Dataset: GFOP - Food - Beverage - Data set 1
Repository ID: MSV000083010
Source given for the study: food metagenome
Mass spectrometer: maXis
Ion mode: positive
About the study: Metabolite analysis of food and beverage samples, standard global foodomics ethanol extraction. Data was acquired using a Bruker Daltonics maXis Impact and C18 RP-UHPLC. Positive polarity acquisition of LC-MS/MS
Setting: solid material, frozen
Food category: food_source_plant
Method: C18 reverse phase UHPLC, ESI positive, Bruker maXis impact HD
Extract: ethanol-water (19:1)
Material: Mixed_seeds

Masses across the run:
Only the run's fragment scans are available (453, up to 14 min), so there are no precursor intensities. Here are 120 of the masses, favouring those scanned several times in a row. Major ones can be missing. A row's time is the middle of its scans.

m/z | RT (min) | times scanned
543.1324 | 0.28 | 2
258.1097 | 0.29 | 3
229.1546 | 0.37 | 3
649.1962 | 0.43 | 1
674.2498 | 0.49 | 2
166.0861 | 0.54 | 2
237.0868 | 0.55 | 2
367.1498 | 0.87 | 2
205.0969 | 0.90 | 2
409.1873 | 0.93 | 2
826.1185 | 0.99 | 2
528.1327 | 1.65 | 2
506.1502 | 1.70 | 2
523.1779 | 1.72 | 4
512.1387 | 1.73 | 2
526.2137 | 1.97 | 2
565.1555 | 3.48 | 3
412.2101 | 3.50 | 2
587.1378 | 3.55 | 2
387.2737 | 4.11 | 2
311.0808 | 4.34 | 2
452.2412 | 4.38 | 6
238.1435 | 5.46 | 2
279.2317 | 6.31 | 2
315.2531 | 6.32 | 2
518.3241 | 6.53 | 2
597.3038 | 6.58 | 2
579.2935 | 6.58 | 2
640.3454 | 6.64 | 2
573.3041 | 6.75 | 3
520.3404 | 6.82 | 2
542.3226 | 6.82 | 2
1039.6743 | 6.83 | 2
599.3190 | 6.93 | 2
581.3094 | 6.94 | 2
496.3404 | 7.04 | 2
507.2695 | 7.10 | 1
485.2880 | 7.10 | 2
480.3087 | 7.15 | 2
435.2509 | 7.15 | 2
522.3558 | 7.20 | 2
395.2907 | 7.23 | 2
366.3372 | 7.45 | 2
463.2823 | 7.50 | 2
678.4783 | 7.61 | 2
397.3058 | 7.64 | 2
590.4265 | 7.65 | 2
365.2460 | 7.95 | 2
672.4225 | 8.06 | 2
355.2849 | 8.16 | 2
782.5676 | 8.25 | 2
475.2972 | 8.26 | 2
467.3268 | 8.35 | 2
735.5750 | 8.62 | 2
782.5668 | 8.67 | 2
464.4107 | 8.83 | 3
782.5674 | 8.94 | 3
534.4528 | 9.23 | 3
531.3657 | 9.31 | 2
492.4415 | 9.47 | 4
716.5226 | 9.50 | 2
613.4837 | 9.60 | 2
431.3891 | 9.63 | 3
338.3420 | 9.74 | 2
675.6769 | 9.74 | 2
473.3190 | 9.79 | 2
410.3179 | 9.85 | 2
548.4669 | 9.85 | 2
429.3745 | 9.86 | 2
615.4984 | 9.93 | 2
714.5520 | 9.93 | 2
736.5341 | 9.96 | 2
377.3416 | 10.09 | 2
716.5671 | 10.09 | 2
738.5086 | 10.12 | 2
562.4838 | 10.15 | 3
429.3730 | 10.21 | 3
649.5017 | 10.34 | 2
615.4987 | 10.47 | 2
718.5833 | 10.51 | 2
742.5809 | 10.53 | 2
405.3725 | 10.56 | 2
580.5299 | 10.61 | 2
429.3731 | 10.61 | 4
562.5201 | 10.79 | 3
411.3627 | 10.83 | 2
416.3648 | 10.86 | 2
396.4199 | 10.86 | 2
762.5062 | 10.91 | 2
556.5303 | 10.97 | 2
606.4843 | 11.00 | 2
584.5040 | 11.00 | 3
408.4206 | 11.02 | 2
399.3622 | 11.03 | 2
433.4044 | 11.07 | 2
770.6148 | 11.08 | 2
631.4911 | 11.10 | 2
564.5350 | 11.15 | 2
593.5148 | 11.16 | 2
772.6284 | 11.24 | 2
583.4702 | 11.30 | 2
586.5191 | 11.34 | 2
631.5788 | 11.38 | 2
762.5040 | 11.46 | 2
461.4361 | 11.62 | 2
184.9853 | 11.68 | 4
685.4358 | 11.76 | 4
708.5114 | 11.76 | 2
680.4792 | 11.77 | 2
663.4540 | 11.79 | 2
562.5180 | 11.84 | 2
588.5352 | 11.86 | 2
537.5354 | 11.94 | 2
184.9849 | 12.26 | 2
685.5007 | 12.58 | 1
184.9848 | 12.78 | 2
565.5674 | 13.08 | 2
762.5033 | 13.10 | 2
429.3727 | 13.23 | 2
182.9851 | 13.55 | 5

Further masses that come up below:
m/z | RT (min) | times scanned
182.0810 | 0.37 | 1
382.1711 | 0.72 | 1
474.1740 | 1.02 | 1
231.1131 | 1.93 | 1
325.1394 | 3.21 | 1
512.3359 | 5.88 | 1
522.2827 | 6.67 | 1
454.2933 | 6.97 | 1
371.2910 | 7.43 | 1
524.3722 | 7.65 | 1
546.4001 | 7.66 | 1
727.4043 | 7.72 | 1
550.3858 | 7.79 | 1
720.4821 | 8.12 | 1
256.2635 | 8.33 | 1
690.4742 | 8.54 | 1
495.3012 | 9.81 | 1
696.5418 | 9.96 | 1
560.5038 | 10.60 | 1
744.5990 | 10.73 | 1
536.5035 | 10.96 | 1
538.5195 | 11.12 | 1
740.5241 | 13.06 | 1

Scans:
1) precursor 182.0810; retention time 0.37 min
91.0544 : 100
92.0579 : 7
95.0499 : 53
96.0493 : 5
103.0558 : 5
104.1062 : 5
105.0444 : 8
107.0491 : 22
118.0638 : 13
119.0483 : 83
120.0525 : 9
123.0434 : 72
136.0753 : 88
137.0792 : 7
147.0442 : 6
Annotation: Putatively Tyrosine (C9H11NO3, [M+H]+): NC(Cc1ccc(O)cc1)C(=O)O.
Fragment ions: m/z 91.0544 C7H7+ benzyl/tropylium; m/z 95.0499 C6H7O+ from *c1ccc(O)cc1; m/z 119.0483 C8H7O+ (loss of CH5NO2); m/z 123.0434 C7H7O2+ (loss of C2H5NO); m/z 136.0753 C8H10NO+ tyrosine immonium; m/z 147.0442 C9H7O2+ (loss of H2O + NH3)

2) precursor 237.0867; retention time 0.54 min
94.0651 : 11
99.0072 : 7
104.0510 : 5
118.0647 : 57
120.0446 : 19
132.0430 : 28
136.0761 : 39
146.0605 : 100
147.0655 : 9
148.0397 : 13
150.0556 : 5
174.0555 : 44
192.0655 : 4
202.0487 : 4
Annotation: Tentative: Formylkynurenine (C11H12N2O4, [M+H]+), NC(CC(=O)c1ccccc1NC=O)C(=O)O, or a close isomer. Belongs to Organooxygen compounds.
Fragment ions: m/z 94.0651 C6H8N+ (loss of C5H5NO4); m/z 99.0072 C4H3O3+ (loss of C7H10N2O); m/z 118.0647 C8H8N+ (loss of C3H5NO4); m/z 120.0446 C7H6NO+ (loss of C4H7NO3); m/z 136.0761 C8H10NO+ (loss of C3H3NO3); m/z 146.0605 C9H8NO+ (loss of C2H5NO3); m/z 148.0397 C8H6NO2+ (loss of C3H7NO2); m/z 150.0556 C8H8NO2+ (loss of C3H5NO2); m/z 174.0555 C10H8NO2+ (loss of CH5NO2); m/z 192.0655 C10H10NO3+ (loss of CH3NO); m/z 202.0487 C11H8NO3+ (loss of H2O + NH3)

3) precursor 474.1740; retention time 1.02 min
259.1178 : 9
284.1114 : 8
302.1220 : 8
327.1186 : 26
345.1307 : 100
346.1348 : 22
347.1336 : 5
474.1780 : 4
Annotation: [M+H]+ of C20H23N7O7, probably Folinic acid, Nc1nc(=O)c2c([nH]1)NCC(CNc1ccc(C(=O)NC(CCC(=O)O)C(=O)O)cc1)N2C=O. Class: Carboxylic acids and derivatives.
Fragment ions: m/z 345.1307 C15H17N6O4+ (loss of C5H7NO3); m/z 474.1780 C20H24N7O7+ (precursor)
Structure candidates for C20H23N7O7 [M+H]+, most likely first: Folinic acid, Nc1nc(=O)c2c([nH]1)NCC(CNc1ccc(C(=O)NC(CCC(=O)O)C(=O)O)cc1)N2C=O 0.74; CN1C(=O)c2nc(N)nc(=O)n2CC1CNc1ccc(C(=O)NC(CCC(=O)O)C(=O)O)cc1 0.05; 10-Formyltetrahydrofolate, Nc1nc2c(c(=O)[nH]1)NC(CN(C=O)c1ccc(C(=O)NC(CCC(=O)O)C(=O)O)cc1)CN2 0.03; other 0.18

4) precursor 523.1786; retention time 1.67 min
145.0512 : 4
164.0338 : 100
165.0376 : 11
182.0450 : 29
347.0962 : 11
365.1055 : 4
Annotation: Likely DIBOA + O-Hex-Hex, O=C1C(OC2OC(CO)C(OC3OC(CO)C(O)C(O)C3O)C(O)C2O)Oc2ccccc2N1O or a close isomer (C20H27NO14, [M+NH4]+). Class: Benzoxazines.
Fragment ions: m/z 164.0338 C8H6NO3+; m/z 182.0450 C8H8NO4+; m/z 347.0962 C14H19O10+ (loss of C6H12N2O4)
Structure candidates for C20H27NO14 [M+NH4]+, most likely first: DIBOA + O-Hex-Hex, O=C1C(OC2OC(CO)C(OC3OC(CO)C(O)C(O)C3O)C(O)C2O)Oc2ccccc2N1O 0.36; O=C1C(OC2OC(COC3OC(CO)C(O)C(O)C3O)C(O)C(O)C2O)Oc2ccccc2N1O (in silico) 0.03; other 0.61

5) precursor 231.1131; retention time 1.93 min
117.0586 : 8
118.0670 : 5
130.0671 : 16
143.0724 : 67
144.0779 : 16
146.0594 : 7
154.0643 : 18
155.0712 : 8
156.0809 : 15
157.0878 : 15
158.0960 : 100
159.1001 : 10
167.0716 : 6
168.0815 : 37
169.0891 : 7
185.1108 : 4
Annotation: Putatively Tetrahydroharman-3-carboxylic acid (C13H14N2O2, [M+H]+): CC1NC(C(=O)O)Cc2c1[nH]c1ccccc21.
Fragment ions: m/z 143.0724 C10H9N+•; m/z 146.0594 C9H8NO+ (loss of C4H7NO); m/z 154.0643 C11H8N+ (loss of C2H7NO2); m/z 156.0809 C11H10N+ (loss of C2H5NO2); m/z 157.0878 C11H11N+•; m/z 158.0960 C11H12N+ (loss of C2H3NO2); m/z 168.0815 C12H10N+ (loss of CH5NO2)

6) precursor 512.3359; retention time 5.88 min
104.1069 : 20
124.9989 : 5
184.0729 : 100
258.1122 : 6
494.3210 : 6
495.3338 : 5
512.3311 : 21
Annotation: Tentatively the lipid LPC 16:0;O (C24H50NO8P, [M+H]+).
Fragment ions: m/z 104.1069 C5H14NO+; m/z 124.9989 C2H6O4P+; m/z 184.0729 C5H15NO4P+; m/z 512.3311 C24H51NO8P+ (precursor)

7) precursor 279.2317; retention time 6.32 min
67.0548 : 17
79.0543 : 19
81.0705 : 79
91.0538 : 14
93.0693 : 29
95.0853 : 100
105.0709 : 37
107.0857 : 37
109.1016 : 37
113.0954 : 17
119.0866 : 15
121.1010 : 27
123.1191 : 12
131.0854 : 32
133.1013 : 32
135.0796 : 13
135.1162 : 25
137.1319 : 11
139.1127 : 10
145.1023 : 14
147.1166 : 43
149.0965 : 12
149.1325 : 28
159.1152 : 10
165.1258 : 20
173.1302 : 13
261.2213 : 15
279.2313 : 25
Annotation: Level 3: C18H30O2 | [M+H]+ | FA 18:3 or isomer. Compound class: fatty acid.
Fragment ions: m/z 67.0548 C5H7+; m/z 79.0543 C6H7+; m/z 81.0705 C6H9+ (loss of C12H22O2); m/z 91.0538 C7H7+ (loss of C11H24O2); m/z 93.0693 C7H9+ (loss of C11H22O2); m/z 95.0853 C7H11+ (loss of C11H20O2); m/z 107.0857 C8H11+ (loss of C10H20O2); m/z 109.1016 C8H13+ (loss of C10H18O2); m/z 121.1010 C9H13+ (loss of C9H18O2); m/z 131.0854 C10H11+; m/z 133.1013 C10H13+ (loss of C8H18O2); m/z 135.1162 C10H15+ (loss of C8H16O2); m/z 137.1319 C10H17+ (loss of C8H14O2); m/z 147.1166 C11H15+ (loss of C7H16O2); m/z 149.0965 C10H13O+ (loss of C8H18O); m/z 149.1325 C11H17+ (loss of C7H14O2); m/z 261.2213 C18H29O+ (loss of H2O); m/z 279.2313 C18H31O2+ (precursor)

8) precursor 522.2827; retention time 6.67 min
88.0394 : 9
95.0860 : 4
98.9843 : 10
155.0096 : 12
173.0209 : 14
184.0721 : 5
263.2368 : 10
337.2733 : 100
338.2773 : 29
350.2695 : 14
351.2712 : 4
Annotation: Likely the lipid LPS 18:2 (C24H44NO9P, [M+H]+).
Fragment ions: m/z 88.0394 C3H6NO2+; m/z 95.0860 C7H11+; m/z 98.9843 H4O4P+; m/z 155.0096 C3H8O5P+; m/z 173.0209 C3H10O6P+; m/z 263.2368 C18H31O+; m/z 337.2733 C21H37O3+ (loss of C3H8NO6P); m/z 350.2695 C21H36NO3+ (loss of C3H9O6P)

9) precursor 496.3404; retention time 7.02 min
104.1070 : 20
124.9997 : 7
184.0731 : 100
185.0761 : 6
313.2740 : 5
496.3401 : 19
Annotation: Lipid: LPC 16:0 (C24H50NO7P, [M+H]+).
Fragment ions: m/z 104.1070 C5H14NO+; m/z 124.9997 C2H6O4P+; m/z 184.0731 C5H15NO4P+; m/z 313.2740 C19H37O3+ (loss of C5H14NO4P); m/z 496.3401 C24H51NO7P+ (precursor)

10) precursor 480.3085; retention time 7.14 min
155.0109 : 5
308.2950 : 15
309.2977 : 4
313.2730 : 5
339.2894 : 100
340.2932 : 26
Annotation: [M+H]+ of LPE 18:1, C23H46NO7P (rule-based lipid annotation).
Fragment ions: m/z 155.0109 C3H8O5P+; m/z 308.2950 C20H38NO+ (loss of C3H9O6P); m/z 313.2730 C19H37O3+ (loss of C4H10NO4P); m/z 339.2894 C21H39O3+ (loss of C2H8NO4P)

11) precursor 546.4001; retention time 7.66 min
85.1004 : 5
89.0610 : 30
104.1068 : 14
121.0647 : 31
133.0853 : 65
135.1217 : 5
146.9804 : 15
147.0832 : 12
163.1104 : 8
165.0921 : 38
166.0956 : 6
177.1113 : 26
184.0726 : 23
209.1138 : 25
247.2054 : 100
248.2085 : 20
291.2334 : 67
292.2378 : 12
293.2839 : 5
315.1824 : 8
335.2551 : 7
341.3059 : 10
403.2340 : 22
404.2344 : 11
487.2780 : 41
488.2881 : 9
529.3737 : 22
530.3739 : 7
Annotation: [M+NH4]+ of C29H52O8; a weak lead is CCCCCCCCCc1ccc(OCCOCCOCCOCCOCCOCCOCCO)cc1 or something close to it.
Fragment ions: m/z 85.1004 C6H13+; m/z 121.0647 C8H9O+; m/z 247.2054 C17H27O+; m/z 293.2839 C20H37O+; m/z 341.3059 C21H41O3+; m/z 403.2340 C20H35O8+ (loss of C9H21N); m/z 529.3737 C29H53O8+ (loss of NH3)
Structure candidates for C29H52O8 [M+NH4]+, most likely first: CCCCCCCCCc1ccc(OCCOCCOCCOCCOCCOCCOCCO)cc1 0.24; CCCCCCC(C)(C)c1ccc(OCCOCCOCCOCCOCCOCCOCCO)cc1 0.21; CCCCCCCCCc1ccccc1OCCOCCOCCOCCOCCOCCOCCO 0.04; other 0.51

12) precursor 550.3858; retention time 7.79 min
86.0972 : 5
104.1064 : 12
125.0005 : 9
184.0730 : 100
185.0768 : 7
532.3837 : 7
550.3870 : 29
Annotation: Lipid: LPC 20:1 (C28H56NO7P, [M+H]+). Double-bond position and branching are not determined.
Fragment ions: m/z 86.0972 C5H12N+; m/z 104.1064 C5H14NO+; m/z 125.0005 C2H6O4P+; m/z 184.0730 C5H15NO4P+; m/z 550.3870 C28H57NO7P+ (precursor)

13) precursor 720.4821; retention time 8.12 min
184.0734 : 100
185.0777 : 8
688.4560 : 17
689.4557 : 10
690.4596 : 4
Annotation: [M+H]+ of PS 31:1, C37H70NO10P.
Fragment ions: m/z 184.0734 C5H15NO4P+; m/z 688.4560 C36H67NO9P+ (loss of CH4O)

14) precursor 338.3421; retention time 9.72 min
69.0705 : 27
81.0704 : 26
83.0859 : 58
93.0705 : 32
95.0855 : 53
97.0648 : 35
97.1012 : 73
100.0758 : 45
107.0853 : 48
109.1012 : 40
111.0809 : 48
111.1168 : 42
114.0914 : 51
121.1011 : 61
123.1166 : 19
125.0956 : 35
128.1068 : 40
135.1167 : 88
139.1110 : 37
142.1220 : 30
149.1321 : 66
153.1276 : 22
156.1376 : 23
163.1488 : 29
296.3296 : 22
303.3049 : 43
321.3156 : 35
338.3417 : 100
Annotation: C22H43NO, seen as [M+H]+: FA 22:1 amide. The chain is known only by its carbons and double bonds. Class: fatty acid amide.
Fragment ions: m/z 69.0705 C5H9+; m/z 81.0704 C6H9+; m/z 83.0859 C6H11+; m/z 93.0705 C7H9+; m/z 95.0855 C7H11+; m/z 97.0648 C6H9O+; m/z 97.1012 C7H13+; m/z 100.0758 C5H10NO+; m/z 107.0853 C8H11+; m/z 109.1012 C8H13+; m/z 111.0809 C7H11O+; m/z 111.1168 C8H15+; m/z 114.0914 C6H12NO+; m/z 121.1011 C9H13+; m/z 123.1166 C9H15+; m/z 125.0956 C8H13O+; m/z 128.1068 C7H14NO+; m/z 135.1167 C10H15+; m/z 139.1110 C9H15O+ (loss of C13H29N); m/z 142.1220 C8H16NO+ (loss of C14H28); m/z 149.1321 C11H17+; m/z 153.1276 C10H17O+ (loss of C12H27N); m/z 156.1376 C9H18NO+ (loss of C13H26); m/z 163.1488 C12H19+; m/z 303.3049 C22H39+ (loss of H2O + NH3); m/z 321.3156 C22H41O+ (loss of NH3); m/z 338.3417 C22H44NO+ (precursor)

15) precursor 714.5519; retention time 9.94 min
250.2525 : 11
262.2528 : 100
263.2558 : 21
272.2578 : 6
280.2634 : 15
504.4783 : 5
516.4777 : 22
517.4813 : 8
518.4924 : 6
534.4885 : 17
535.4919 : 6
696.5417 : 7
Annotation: Tentatively the lipid HexCer 34:2;O3 (C40H75NO9, [M+H]+).
Fragment ions: m/z 250.2525 C17H32N+; m/z 262.2528 C18H32N+; m/z 272.2578 C16H34NO2+; m/z 280.2634 C18H34NO+; m/z 504.4783 C33H62NO2+; m/z 516.4777 C34H62NO2+ (loss of C6H14O7); m/z 518.4924 C34H64NO2+ (loss of C6H12O7); m/z 534.4885 C34H64NO3+ (loss of C6H12O6); m/z 696.5417 C40H74NO8+ (loss of H2O)

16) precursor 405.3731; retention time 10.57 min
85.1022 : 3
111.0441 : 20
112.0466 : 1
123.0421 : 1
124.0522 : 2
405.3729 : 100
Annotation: Likely 5-henicosylbenzene-1,3-diol, CCCCCCCCCCCCCCCCCCCCCc1cc(O)cc(O)c1 or a close isomer (C27H48O2, [M+H]+). Class: Phenols.
Fragment ions: m/z 111.0441 C6H7O2+; m/z 405.3729 C27H49O2+ (precursor)

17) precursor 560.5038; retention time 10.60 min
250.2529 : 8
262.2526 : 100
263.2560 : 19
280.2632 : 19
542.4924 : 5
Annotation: Tentatively the lipid Cer 36:4;O2 (C36H65NO3, [M+H]+).
Fragment ions: m/z 250.2529 C17H32N+; m/z 262.2526 C18H32N+; m/z 280.2632 C18H34NO+; m/z 542.4924 C36H64NO2+ (loss of H2O)

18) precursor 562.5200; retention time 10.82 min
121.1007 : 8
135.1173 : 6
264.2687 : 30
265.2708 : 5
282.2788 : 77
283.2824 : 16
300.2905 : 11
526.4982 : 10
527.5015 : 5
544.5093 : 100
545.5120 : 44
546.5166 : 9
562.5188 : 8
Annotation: Fragments are those of a ceramide. Mass fits Cer 18:1;O2/18:2, C36H67NO3, as [M+H]+.
Fragment ions: m/z 121.1007 C9H13+; m/z 135.1173 C10H15+; m/z 264.2687 C18H34N+; m/z 282.2788 C18H36NO+; m/z 300.2905 C18H38NO2+; m/z 526.4982 C36H64NO+ (loss of 2 H2O); m/z 544.5093 C36H66NO2+ (loss of H2O); m/z 562.5188 C36H68NO3+ (precursor)

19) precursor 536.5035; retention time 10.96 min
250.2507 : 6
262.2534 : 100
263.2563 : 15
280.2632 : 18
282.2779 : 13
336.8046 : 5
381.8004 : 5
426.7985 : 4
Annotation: Tentatively the lipid Cer 34:2;O2 (C34H65NO3, [M+H]+). Another ion of the same compound would help confirm this.
Fragment ions: m/z 262.2534 C18H32N+; m/z 280.2632 C18H34NO+; m/z 282.2779 C18H36NO+

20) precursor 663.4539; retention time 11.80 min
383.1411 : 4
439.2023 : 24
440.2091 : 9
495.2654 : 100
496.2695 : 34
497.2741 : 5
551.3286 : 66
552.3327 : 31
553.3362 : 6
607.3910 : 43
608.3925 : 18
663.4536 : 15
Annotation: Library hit: Tris(2,4-di-tert-butylphenyl)phosphate; C42H63O4P; [M+H]+; CC(C)(C)c1ccc(OP(=O)(Oc2ccc(C(C)(C)C)cc2C(C)(C)C)Oc2ccc(C(C)(C)C)cc2C(C)(C)C)c(C(C)(C)C)c1. Class: Organic phosphoric acids and derivatives.
Fragment ions: m/z 383.1411 C22H24O4P+; m/z 439.2023 C26H32O4P+; m/z 495.2654 C30H40O4P+ (loss of C12H24); m/z 551.3286 C34H48O4P+ (loss of C8H16); m/z 607.3910 C38H56O4P+ (loss of C4H8); m/z 663.4536 C42H64O4P+ (precursor)

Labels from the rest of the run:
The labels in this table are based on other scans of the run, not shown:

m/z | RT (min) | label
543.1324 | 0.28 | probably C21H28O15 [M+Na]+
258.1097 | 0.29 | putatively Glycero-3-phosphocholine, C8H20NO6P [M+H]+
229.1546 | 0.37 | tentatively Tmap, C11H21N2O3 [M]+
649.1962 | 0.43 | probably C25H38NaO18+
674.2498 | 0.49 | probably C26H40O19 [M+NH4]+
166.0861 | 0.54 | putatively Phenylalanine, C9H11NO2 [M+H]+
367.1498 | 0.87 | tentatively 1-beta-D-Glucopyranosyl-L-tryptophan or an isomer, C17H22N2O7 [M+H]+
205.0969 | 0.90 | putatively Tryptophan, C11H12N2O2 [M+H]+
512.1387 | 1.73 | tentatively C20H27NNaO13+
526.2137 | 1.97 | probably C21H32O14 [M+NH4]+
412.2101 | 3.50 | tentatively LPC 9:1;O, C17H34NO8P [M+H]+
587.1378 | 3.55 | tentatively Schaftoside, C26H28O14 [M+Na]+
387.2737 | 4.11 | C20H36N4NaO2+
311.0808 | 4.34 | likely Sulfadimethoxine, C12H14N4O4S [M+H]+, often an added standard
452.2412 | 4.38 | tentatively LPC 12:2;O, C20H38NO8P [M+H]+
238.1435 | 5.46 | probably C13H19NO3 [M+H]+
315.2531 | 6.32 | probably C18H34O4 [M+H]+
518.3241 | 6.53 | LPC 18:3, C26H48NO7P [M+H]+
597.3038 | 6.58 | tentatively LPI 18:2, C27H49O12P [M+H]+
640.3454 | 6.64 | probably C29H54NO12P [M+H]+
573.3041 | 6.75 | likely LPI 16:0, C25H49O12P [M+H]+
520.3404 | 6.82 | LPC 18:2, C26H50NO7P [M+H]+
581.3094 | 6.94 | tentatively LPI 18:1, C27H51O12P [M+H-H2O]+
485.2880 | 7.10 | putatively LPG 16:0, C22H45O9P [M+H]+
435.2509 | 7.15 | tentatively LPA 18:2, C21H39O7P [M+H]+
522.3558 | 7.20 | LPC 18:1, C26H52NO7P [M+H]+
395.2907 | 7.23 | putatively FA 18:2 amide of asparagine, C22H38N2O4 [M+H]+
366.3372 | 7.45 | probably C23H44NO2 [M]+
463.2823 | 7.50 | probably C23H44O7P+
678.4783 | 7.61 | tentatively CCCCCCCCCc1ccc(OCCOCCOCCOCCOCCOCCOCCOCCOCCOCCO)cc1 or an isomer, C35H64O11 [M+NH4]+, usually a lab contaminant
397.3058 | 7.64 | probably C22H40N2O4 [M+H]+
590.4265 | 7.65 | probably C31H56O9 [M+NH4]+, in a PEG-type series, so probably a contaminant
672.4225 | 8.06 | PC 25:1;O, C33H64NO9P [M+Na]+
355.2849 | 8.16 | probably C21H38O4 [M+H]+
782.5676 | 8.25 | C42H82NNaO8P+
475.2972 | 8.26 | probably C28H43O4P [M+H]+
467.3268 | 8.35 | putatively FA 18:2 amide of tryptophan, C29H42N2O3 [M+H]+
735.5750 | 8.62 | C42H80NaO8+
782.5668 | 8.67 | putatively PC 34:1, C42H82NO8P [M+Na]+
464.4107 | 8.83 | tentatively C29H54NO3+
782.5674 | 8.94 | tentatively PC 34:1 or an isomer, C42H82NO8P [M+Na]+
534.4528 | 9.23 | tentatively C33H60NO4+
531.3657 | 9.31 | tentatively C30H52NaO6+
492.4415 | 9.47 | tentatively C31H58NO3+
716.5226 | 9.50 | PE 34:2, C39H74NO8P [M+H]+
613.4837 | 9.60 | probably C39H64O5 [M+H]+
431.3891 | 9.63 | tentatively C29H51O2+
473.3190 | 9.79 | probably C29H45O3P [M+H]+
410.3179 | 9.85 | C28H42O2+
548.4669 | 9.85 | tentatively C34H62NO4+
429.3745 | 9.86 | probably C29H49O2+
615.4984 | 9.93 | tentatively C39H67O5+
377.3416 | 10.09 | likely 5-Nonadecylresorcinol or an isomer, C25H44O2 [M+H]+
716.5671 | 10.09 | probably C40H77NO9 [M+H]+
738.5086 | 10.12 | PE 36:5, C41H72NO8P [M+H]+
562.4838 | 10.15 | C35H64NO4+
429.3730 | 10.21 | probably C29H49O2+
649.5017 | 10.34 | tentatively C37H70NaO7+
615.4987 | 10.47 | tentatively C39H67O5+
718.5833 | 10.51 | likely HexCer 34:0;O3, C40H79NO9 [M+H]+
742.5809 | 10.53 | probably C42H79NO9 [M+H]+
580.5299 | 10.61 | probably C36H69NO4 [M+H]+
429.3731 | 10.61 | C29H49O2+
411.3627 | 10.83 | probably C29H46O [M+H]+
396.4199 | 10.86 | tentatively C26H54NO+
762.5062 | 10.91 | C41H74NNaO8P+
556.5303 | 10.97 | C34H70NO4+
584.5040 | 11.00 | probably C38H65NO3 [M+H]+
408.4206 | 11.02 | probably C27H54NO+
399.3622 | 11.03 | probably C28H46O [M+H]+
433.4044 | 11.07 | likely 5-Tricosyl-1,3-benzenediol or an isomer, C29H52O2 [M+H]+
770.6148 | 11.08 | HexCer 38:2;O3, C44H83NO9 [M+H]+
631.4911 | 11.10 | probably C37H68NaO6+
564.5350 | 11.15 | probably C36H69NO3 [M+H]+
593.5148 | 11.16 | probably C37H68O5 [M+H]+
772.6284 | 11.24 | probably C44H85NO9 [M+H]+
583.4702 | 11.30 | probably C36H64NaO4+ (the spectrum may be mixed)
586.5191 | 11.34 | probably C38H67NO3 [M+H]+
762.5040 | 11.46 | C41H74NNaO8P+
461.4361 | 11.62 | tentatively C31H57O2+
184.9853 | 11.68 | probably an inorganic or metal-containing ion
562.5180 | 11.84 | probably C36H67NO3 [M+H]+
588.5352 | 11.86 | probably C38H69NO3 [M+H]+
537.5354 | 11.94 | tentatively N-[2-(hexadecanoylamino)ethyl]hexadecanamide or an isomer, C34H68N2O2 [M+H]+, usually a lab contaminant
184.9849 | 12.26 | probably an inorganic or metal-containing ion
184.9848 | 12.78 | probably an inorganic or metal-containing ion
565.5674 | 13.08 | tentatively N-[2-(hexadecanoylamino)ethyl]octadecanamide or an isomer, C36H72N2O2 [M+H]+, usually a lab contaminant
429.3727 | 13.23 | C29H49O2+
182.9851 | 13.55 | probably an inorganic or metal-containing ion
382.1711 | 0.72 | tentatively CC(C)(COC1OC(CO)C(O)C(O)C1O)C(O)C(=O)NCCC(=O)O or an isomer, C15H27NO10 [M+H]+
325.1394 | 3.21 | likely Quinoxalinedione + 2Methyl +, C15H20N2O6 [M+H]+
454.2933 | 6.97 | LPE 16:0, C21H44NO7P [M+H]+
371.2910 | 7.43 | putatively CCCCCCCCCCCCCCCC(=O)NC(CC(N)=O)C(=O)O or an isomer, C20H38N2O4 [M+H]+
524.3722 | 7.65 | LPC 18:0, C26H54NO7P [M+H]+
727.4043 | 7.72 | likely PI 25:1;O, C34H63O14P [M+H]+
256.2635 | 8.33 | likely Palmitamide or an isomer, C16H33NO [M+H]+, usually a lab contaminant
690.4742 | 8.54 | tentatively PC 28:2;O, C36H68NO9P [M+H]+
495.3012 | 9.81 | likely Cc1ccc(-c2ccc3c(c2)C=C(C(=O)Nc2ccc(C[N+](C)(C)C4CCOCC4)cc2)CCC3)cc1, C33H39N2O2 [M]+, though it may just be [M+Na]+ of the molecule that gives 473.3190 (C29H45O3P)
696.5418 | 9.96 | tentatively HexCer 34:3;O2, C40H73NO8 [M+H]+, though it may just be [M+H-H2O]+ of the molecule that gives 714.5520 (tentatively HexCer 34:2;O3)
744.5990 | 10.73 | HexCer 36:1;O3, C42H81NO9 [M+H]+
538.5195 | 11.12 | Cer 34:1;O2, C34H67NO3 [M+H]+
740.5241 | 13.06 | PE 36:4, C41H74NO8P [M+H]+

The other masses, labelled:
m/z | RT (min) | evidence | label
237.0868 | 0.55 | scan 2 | tentatively Formylkynurenine or an isomer, C11H12N2O4 [M+H]+
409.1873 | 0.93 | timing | probably [2M+H]+ of the molecule that gives 205.0969 (putatively Tryptophan)
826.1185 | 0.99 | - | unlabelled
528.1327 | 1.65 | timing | probably [M+Na]+ of the molecule that gives 523.1779 (likely DIBOA + O-Hex-Hex or an isomer)
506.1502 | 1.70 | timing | probably [M+H]+ of the molecule that gives 523.1779 (likely DIBOA + O-Hex-Hex or an isomer)
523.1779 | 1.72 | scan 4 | likely DIBOA + O-Hex-Hex or an isomer, C20H27NO14 [M+NH4]+
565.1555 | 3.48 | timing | probably [M+H]+ of the molecule that gives 587.1378 (tentatively Schaftoside)
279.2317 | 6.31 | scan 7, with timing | tentatively FA 18:3 or an isomer, C18H30O2 [M+H]+, though it may just be [M+H-2H2O]+ of the molecule that gives 315.2531 (C18H34O4)
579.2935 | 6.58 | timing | probably [M+H-H2O]+ of the molecule that gives 597.3038 (tentatively LPI 18:2)
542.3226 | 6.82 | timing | probably [M+Na]+ of the molecule that gives 520.3404 (LPC 18:2)
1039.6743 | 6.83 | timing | probably [2M+H]+ of the molecule that gives 520.3404 (LPC 18:2)
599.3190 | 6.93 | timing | probably [M+H]+ of the molecule that gives 581.3094 (tentatively LPI 18:1)
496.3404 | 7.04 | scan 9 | LPC 16:0, C24H50NO7P [M+H]+
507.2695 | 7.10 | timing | probably [M+Na]+ of the molecule that gives 485.2880 (putatively LPG 16:0)
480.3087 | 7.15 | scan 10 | LPE 18:1, C23H46NO7P [M+H]+
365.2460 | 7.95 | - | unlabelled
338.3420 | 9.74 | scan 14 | putatively FA 22:1 amide, C22H43NO [M+H]+, usually a lab contaminant
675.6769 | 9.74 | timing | probably [2M+H]+ of the molecule that gives 338.3420 (putatively FA 22:1 amide), usually a lab contaminant
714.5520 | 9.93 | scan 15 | tentatively HexCer 34:2;O3, C40H75NO9 [M+H]+
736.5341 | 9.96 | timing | probably [M+Na]+ of the molecule that gives 714.5520 (tentatively HexCer 34:2;O3)
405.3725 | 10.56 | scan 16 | likely 5-henicosylbenzene-1,3-diol or an isomer, C27H48O2 [M+H]+
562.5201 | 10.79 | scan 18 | Cer 18:1;O2/18:2, C36H67NO3 [M+H]+
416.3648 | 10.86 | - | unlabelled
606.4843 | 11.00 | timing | probably [M+Na]+ of the molecule that gives 584.5040 (C38H65NO3)
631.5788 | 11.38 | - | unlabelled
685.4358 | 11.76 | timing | probably [M+Na]+ of the molecule that gives 663.4540 (putatively Tris(2,4-di-tert-butylphenyl)phosphate), usually a lab contaminant
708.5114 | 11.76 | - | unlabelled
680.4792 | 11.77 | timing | probably [M+NH4]+ of the molecule that gives 663.4540 (putatively Tris(2,4-di-tert-butylphenyl)phosphate), usually a lab contaminant
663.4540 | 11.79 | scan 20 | putatively Tris(2,4-di-tert-butylphenyl)phosphate, C42H63O4P [M+H]+, usually a lab contaminant
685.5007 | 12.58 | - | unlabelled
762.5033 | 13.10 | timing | probably [M+Na]+ of the molecule that gives 740.5241 (PE 36:4)
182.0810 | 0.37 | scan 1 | putatively Tyrosine, C9H11NO3 [M+H]+
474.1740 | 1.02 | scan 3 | likely Folinic acid, C20H23N7O7 [M+H]+
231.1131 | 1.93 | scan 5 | putatively Tetrahydroharman-3-carboxylic acid, C13H14N2O2 [M+H]+
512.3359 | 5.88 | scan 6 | tentatively LPC 16:0;O, C24H50NO8P [M+H]+
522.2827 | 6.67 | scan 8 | likely LPS 18:2, C24H44NO9P [M+H]+
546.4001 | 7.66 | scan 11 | tentatively CCCCCCCCCc1ccc(OCCOCCOCCOCCOCCOCCOCCO)cc1 or an isomer, C29H52O8 [M+NH4]+, usually a lab contaminant
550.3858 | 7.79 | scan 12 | LPC 20:1, C28H56NO7P [M+H]+
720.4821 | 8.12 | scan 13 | PS 31:1, C37H70NO10P [M+H]+
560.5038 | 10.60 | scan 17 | tentatively Cer 36:4;O2, C36H65NO3 [M+H]+
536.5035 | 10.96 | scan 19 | tentatively Cer 34:2;O2, C34H65NO3 [M+H]+

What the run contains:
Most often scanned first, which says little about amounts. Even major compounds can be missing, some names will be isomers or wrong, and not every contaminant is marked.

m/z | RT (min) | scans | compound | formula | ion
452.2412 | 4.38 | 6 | tentatively LPC 12:2;O | C20H38NO8P | [M+H]+
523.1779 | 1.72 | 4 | likely DIBOA + O-Hex-Hex or an isomer | C20H27NO14 | [M+NH4]+
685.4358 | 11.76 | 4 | putatively Tris(2,4-di-tert-butylphenyl)phosphate, usually a lab contaminant | C42H63O4P | probably [M+Na]+
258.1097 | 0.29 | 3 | putatively Glycero-3-phosphocholine | C8H20NO6P | [M+H]+
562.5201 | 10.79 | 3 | Cer 18:1;O2/18:2 | C36H67NO3 | [M+H]+
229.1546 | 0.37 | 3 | tentatively Tmap | C11H21N2O3 | [M]+
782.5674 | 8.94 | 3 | tentatively PC 34:1 or an isomer | C42H82NO8P | [M+Na]+
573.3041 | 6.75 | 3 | likely LPI 16:0 | C25H49O12P | [M+H]+
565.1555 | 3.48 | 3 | tentatively Schaftoside | C26H28O14 | probably [M+H]+
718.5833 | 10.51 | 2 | likely HexCer 34:0;O3 | C40H79NO9 | [M+H]+
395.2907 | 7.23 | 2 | putatively FA 18:2 amide of asparagine | C22H38N2O4 | [M+H]+
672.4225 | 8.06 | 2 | PC 25:1;O | C33H64NO9P | [M+Na]+
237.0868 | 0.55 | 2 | tentatively Formylkynurenine or an isomer | C11H12N2O4 | [M+H]+
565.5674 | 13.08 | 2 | tentatively N-[2-(hexadecanoylamino)ethyl]octadecanamide or an isomer, usually a lab contaminant | C36H72N2O2 | [M+H]+
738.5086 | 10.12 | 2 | PE 36:5 | C41H72NO8P | [M+H]+
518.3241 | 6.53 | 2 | LPC 18:3 | C26H48NO7P | [M+H]+
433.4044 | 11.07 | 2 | likely 5-Tricosyl-1,3-benzenediol or an isomer | C29H52O2 | [M+H]+
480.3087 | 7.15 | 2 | LPE 18:1 | C23H46NO7P | [M+H]+
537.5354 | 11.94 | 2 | tentatively N-[2-(hexadecanoylamino)ethyl]hexadecanamide or an isomer, usually a lab contaminant | C34H68N2O2 | [M+H]+
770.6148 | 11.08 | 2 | HexCer 38:2;O3 | C44H83NO9 | [M+H]+
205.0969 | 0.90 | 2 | putatively Tryptophan | C11H12N2O2 | [M+H]+
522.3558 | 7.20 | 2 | LPC 18:1 | C26H52NO7P | [M+H]+
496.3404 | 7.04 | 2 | LPC 16:0 | C24H50NO7P | [M+H]+
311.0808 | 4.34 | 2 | likely Sulfadimethoxine, often an added standard | C12H14N4O4S | [M+H]+
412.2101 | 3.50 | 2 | tentatively LPC 9:1;O | C17H34NO8P | [M+H]+
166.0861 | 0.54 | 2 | putatively Phenylalanine | C9H11NO2 | [M+H]+
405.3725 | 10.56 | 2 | likely 5-henicosylbenzene-1,3-diol or an isomer | C27H48O2 | [M+H]+
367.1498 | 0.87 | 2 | tentatively 1-beta-D-Glucopyranosyl-L-tryptophan or an isomer | C17H22N2O7 | [M+H]+
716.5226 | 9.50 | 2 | PE 34:2 | C39H74NO8P | [M+H]+
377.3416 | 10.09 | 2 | likely 5-Nonadecylresorcinol or an isomer | C25H44O2 | [M+H]+
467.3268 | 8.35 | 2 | putatively FA 18:2 amide of tryptophan | C29H42N2O3 | [M+H]+
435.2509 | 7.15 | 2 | tentatively LPA 18:2 | C21H39O7P | [M+H]+
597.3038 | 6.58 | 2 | tentatively LPI 18:2 | C27H49O12P | [M+H]+
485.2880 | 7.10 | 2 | putatively LPG 16:0 | C22H45O9P | [M+H]+
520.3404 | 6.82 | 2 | LPC 18:2 | C26H50NO7P | [M+H]+
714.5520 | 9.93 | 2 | tentatively HexCer 34:2;O3 | C40H75NO9 | [M+H]+
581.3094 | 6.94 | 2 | tentatively LPI 18:1 | C27H51O12P | [M+H-H2O]+
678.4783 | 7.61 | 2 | tentatively CCCCCCCCCc1ccc(OCCOCCOCCOCCOCCOCCOCCOCCOCCOCCO)cc1 or an isomer, usually a lab contaminant | C35H64O11 | [M+NH4]+
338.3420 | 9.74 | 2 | putatively FA 22:1 amide, usually a lab contaminant | C22H43NO | [M+H]+
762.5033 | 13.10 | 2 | PE 36:4 | C41H74NO8P | probably [M+Na]+
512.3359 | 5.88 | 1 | tentatively LPC 16:0;O | C24H50NO8P | [M+H]+
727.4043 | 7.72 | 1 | likely PI 25:1;O | C34H63O14P | [M+H]+
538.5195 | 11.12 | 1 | Cer 34:1;O2 | C34H67NO3 | [M+H]+
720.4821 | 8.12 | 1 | PS 31:1 | C37H70NO10P | [M+H]+
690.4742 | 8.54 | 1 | tentatively PC 28:2;O | C36H68NO9P | [M+H]+
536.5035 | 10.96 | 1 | tentatively Cer 34:2;O2 | C34H65NO3 | [M+H]+
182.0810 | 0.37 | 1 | putatively Tyrosine | C9H11NO3 | [M+H]+
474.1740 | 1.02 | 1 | likely Folinic acid | C20H23N7O7 | [M+H]+
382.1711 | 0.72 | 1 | tentatively CC(C)(COC1OC(CO)C(O)C(O)C1O)C(O)C(=O)NCCC(=O)O or an isomer | C15H27NO10 | [M+H]+
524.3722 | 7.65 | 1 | LPC 18:0 | C26H54NO7P | [M+H]+
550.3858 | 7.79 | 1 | LPC 20:1 | C28H56NO7P | [M+H]+
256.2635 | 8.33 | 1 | likely Palmitamide or an isomer, usually a lab contaminant | C16H33NO | [M+H]+
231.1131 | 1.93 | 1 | putatively Tetrahydroharman-3-carboxylic acid | C13H14N2O2 | [M+H]+
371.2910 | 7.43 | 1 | putatively CCCCCCCCCCCCCCCC(=O)NC(CC(N)=O)C(=O)O or an isomer | C20H38N2O4 | [M+H]+
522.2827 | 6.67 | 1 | likely LPS 18:2 | C24H44NO9P | [M+H]+
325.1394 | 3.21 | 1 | likely Quinoxalinedione + 2Methyl + | C15H20N2O6 | [M+H]+
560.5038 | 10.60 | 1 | tentatively Cer 36:4;O2 | C36H65NO3 | [M+H]+
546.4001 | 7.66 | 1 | tentatively CCCCCCCCCc1ccc(OCCOCCOCCOCCOCCOCCOCCO)cc1 or an isomer, usually a lab contaminant | C29H52O8 | [M+NH4]+
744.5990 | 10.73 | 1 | HexCer 36:1;O3 | C42H81NO9 | [M+H]+
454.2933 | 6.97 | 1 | LPE 16:0 | C21H44NO7P | [M+H]+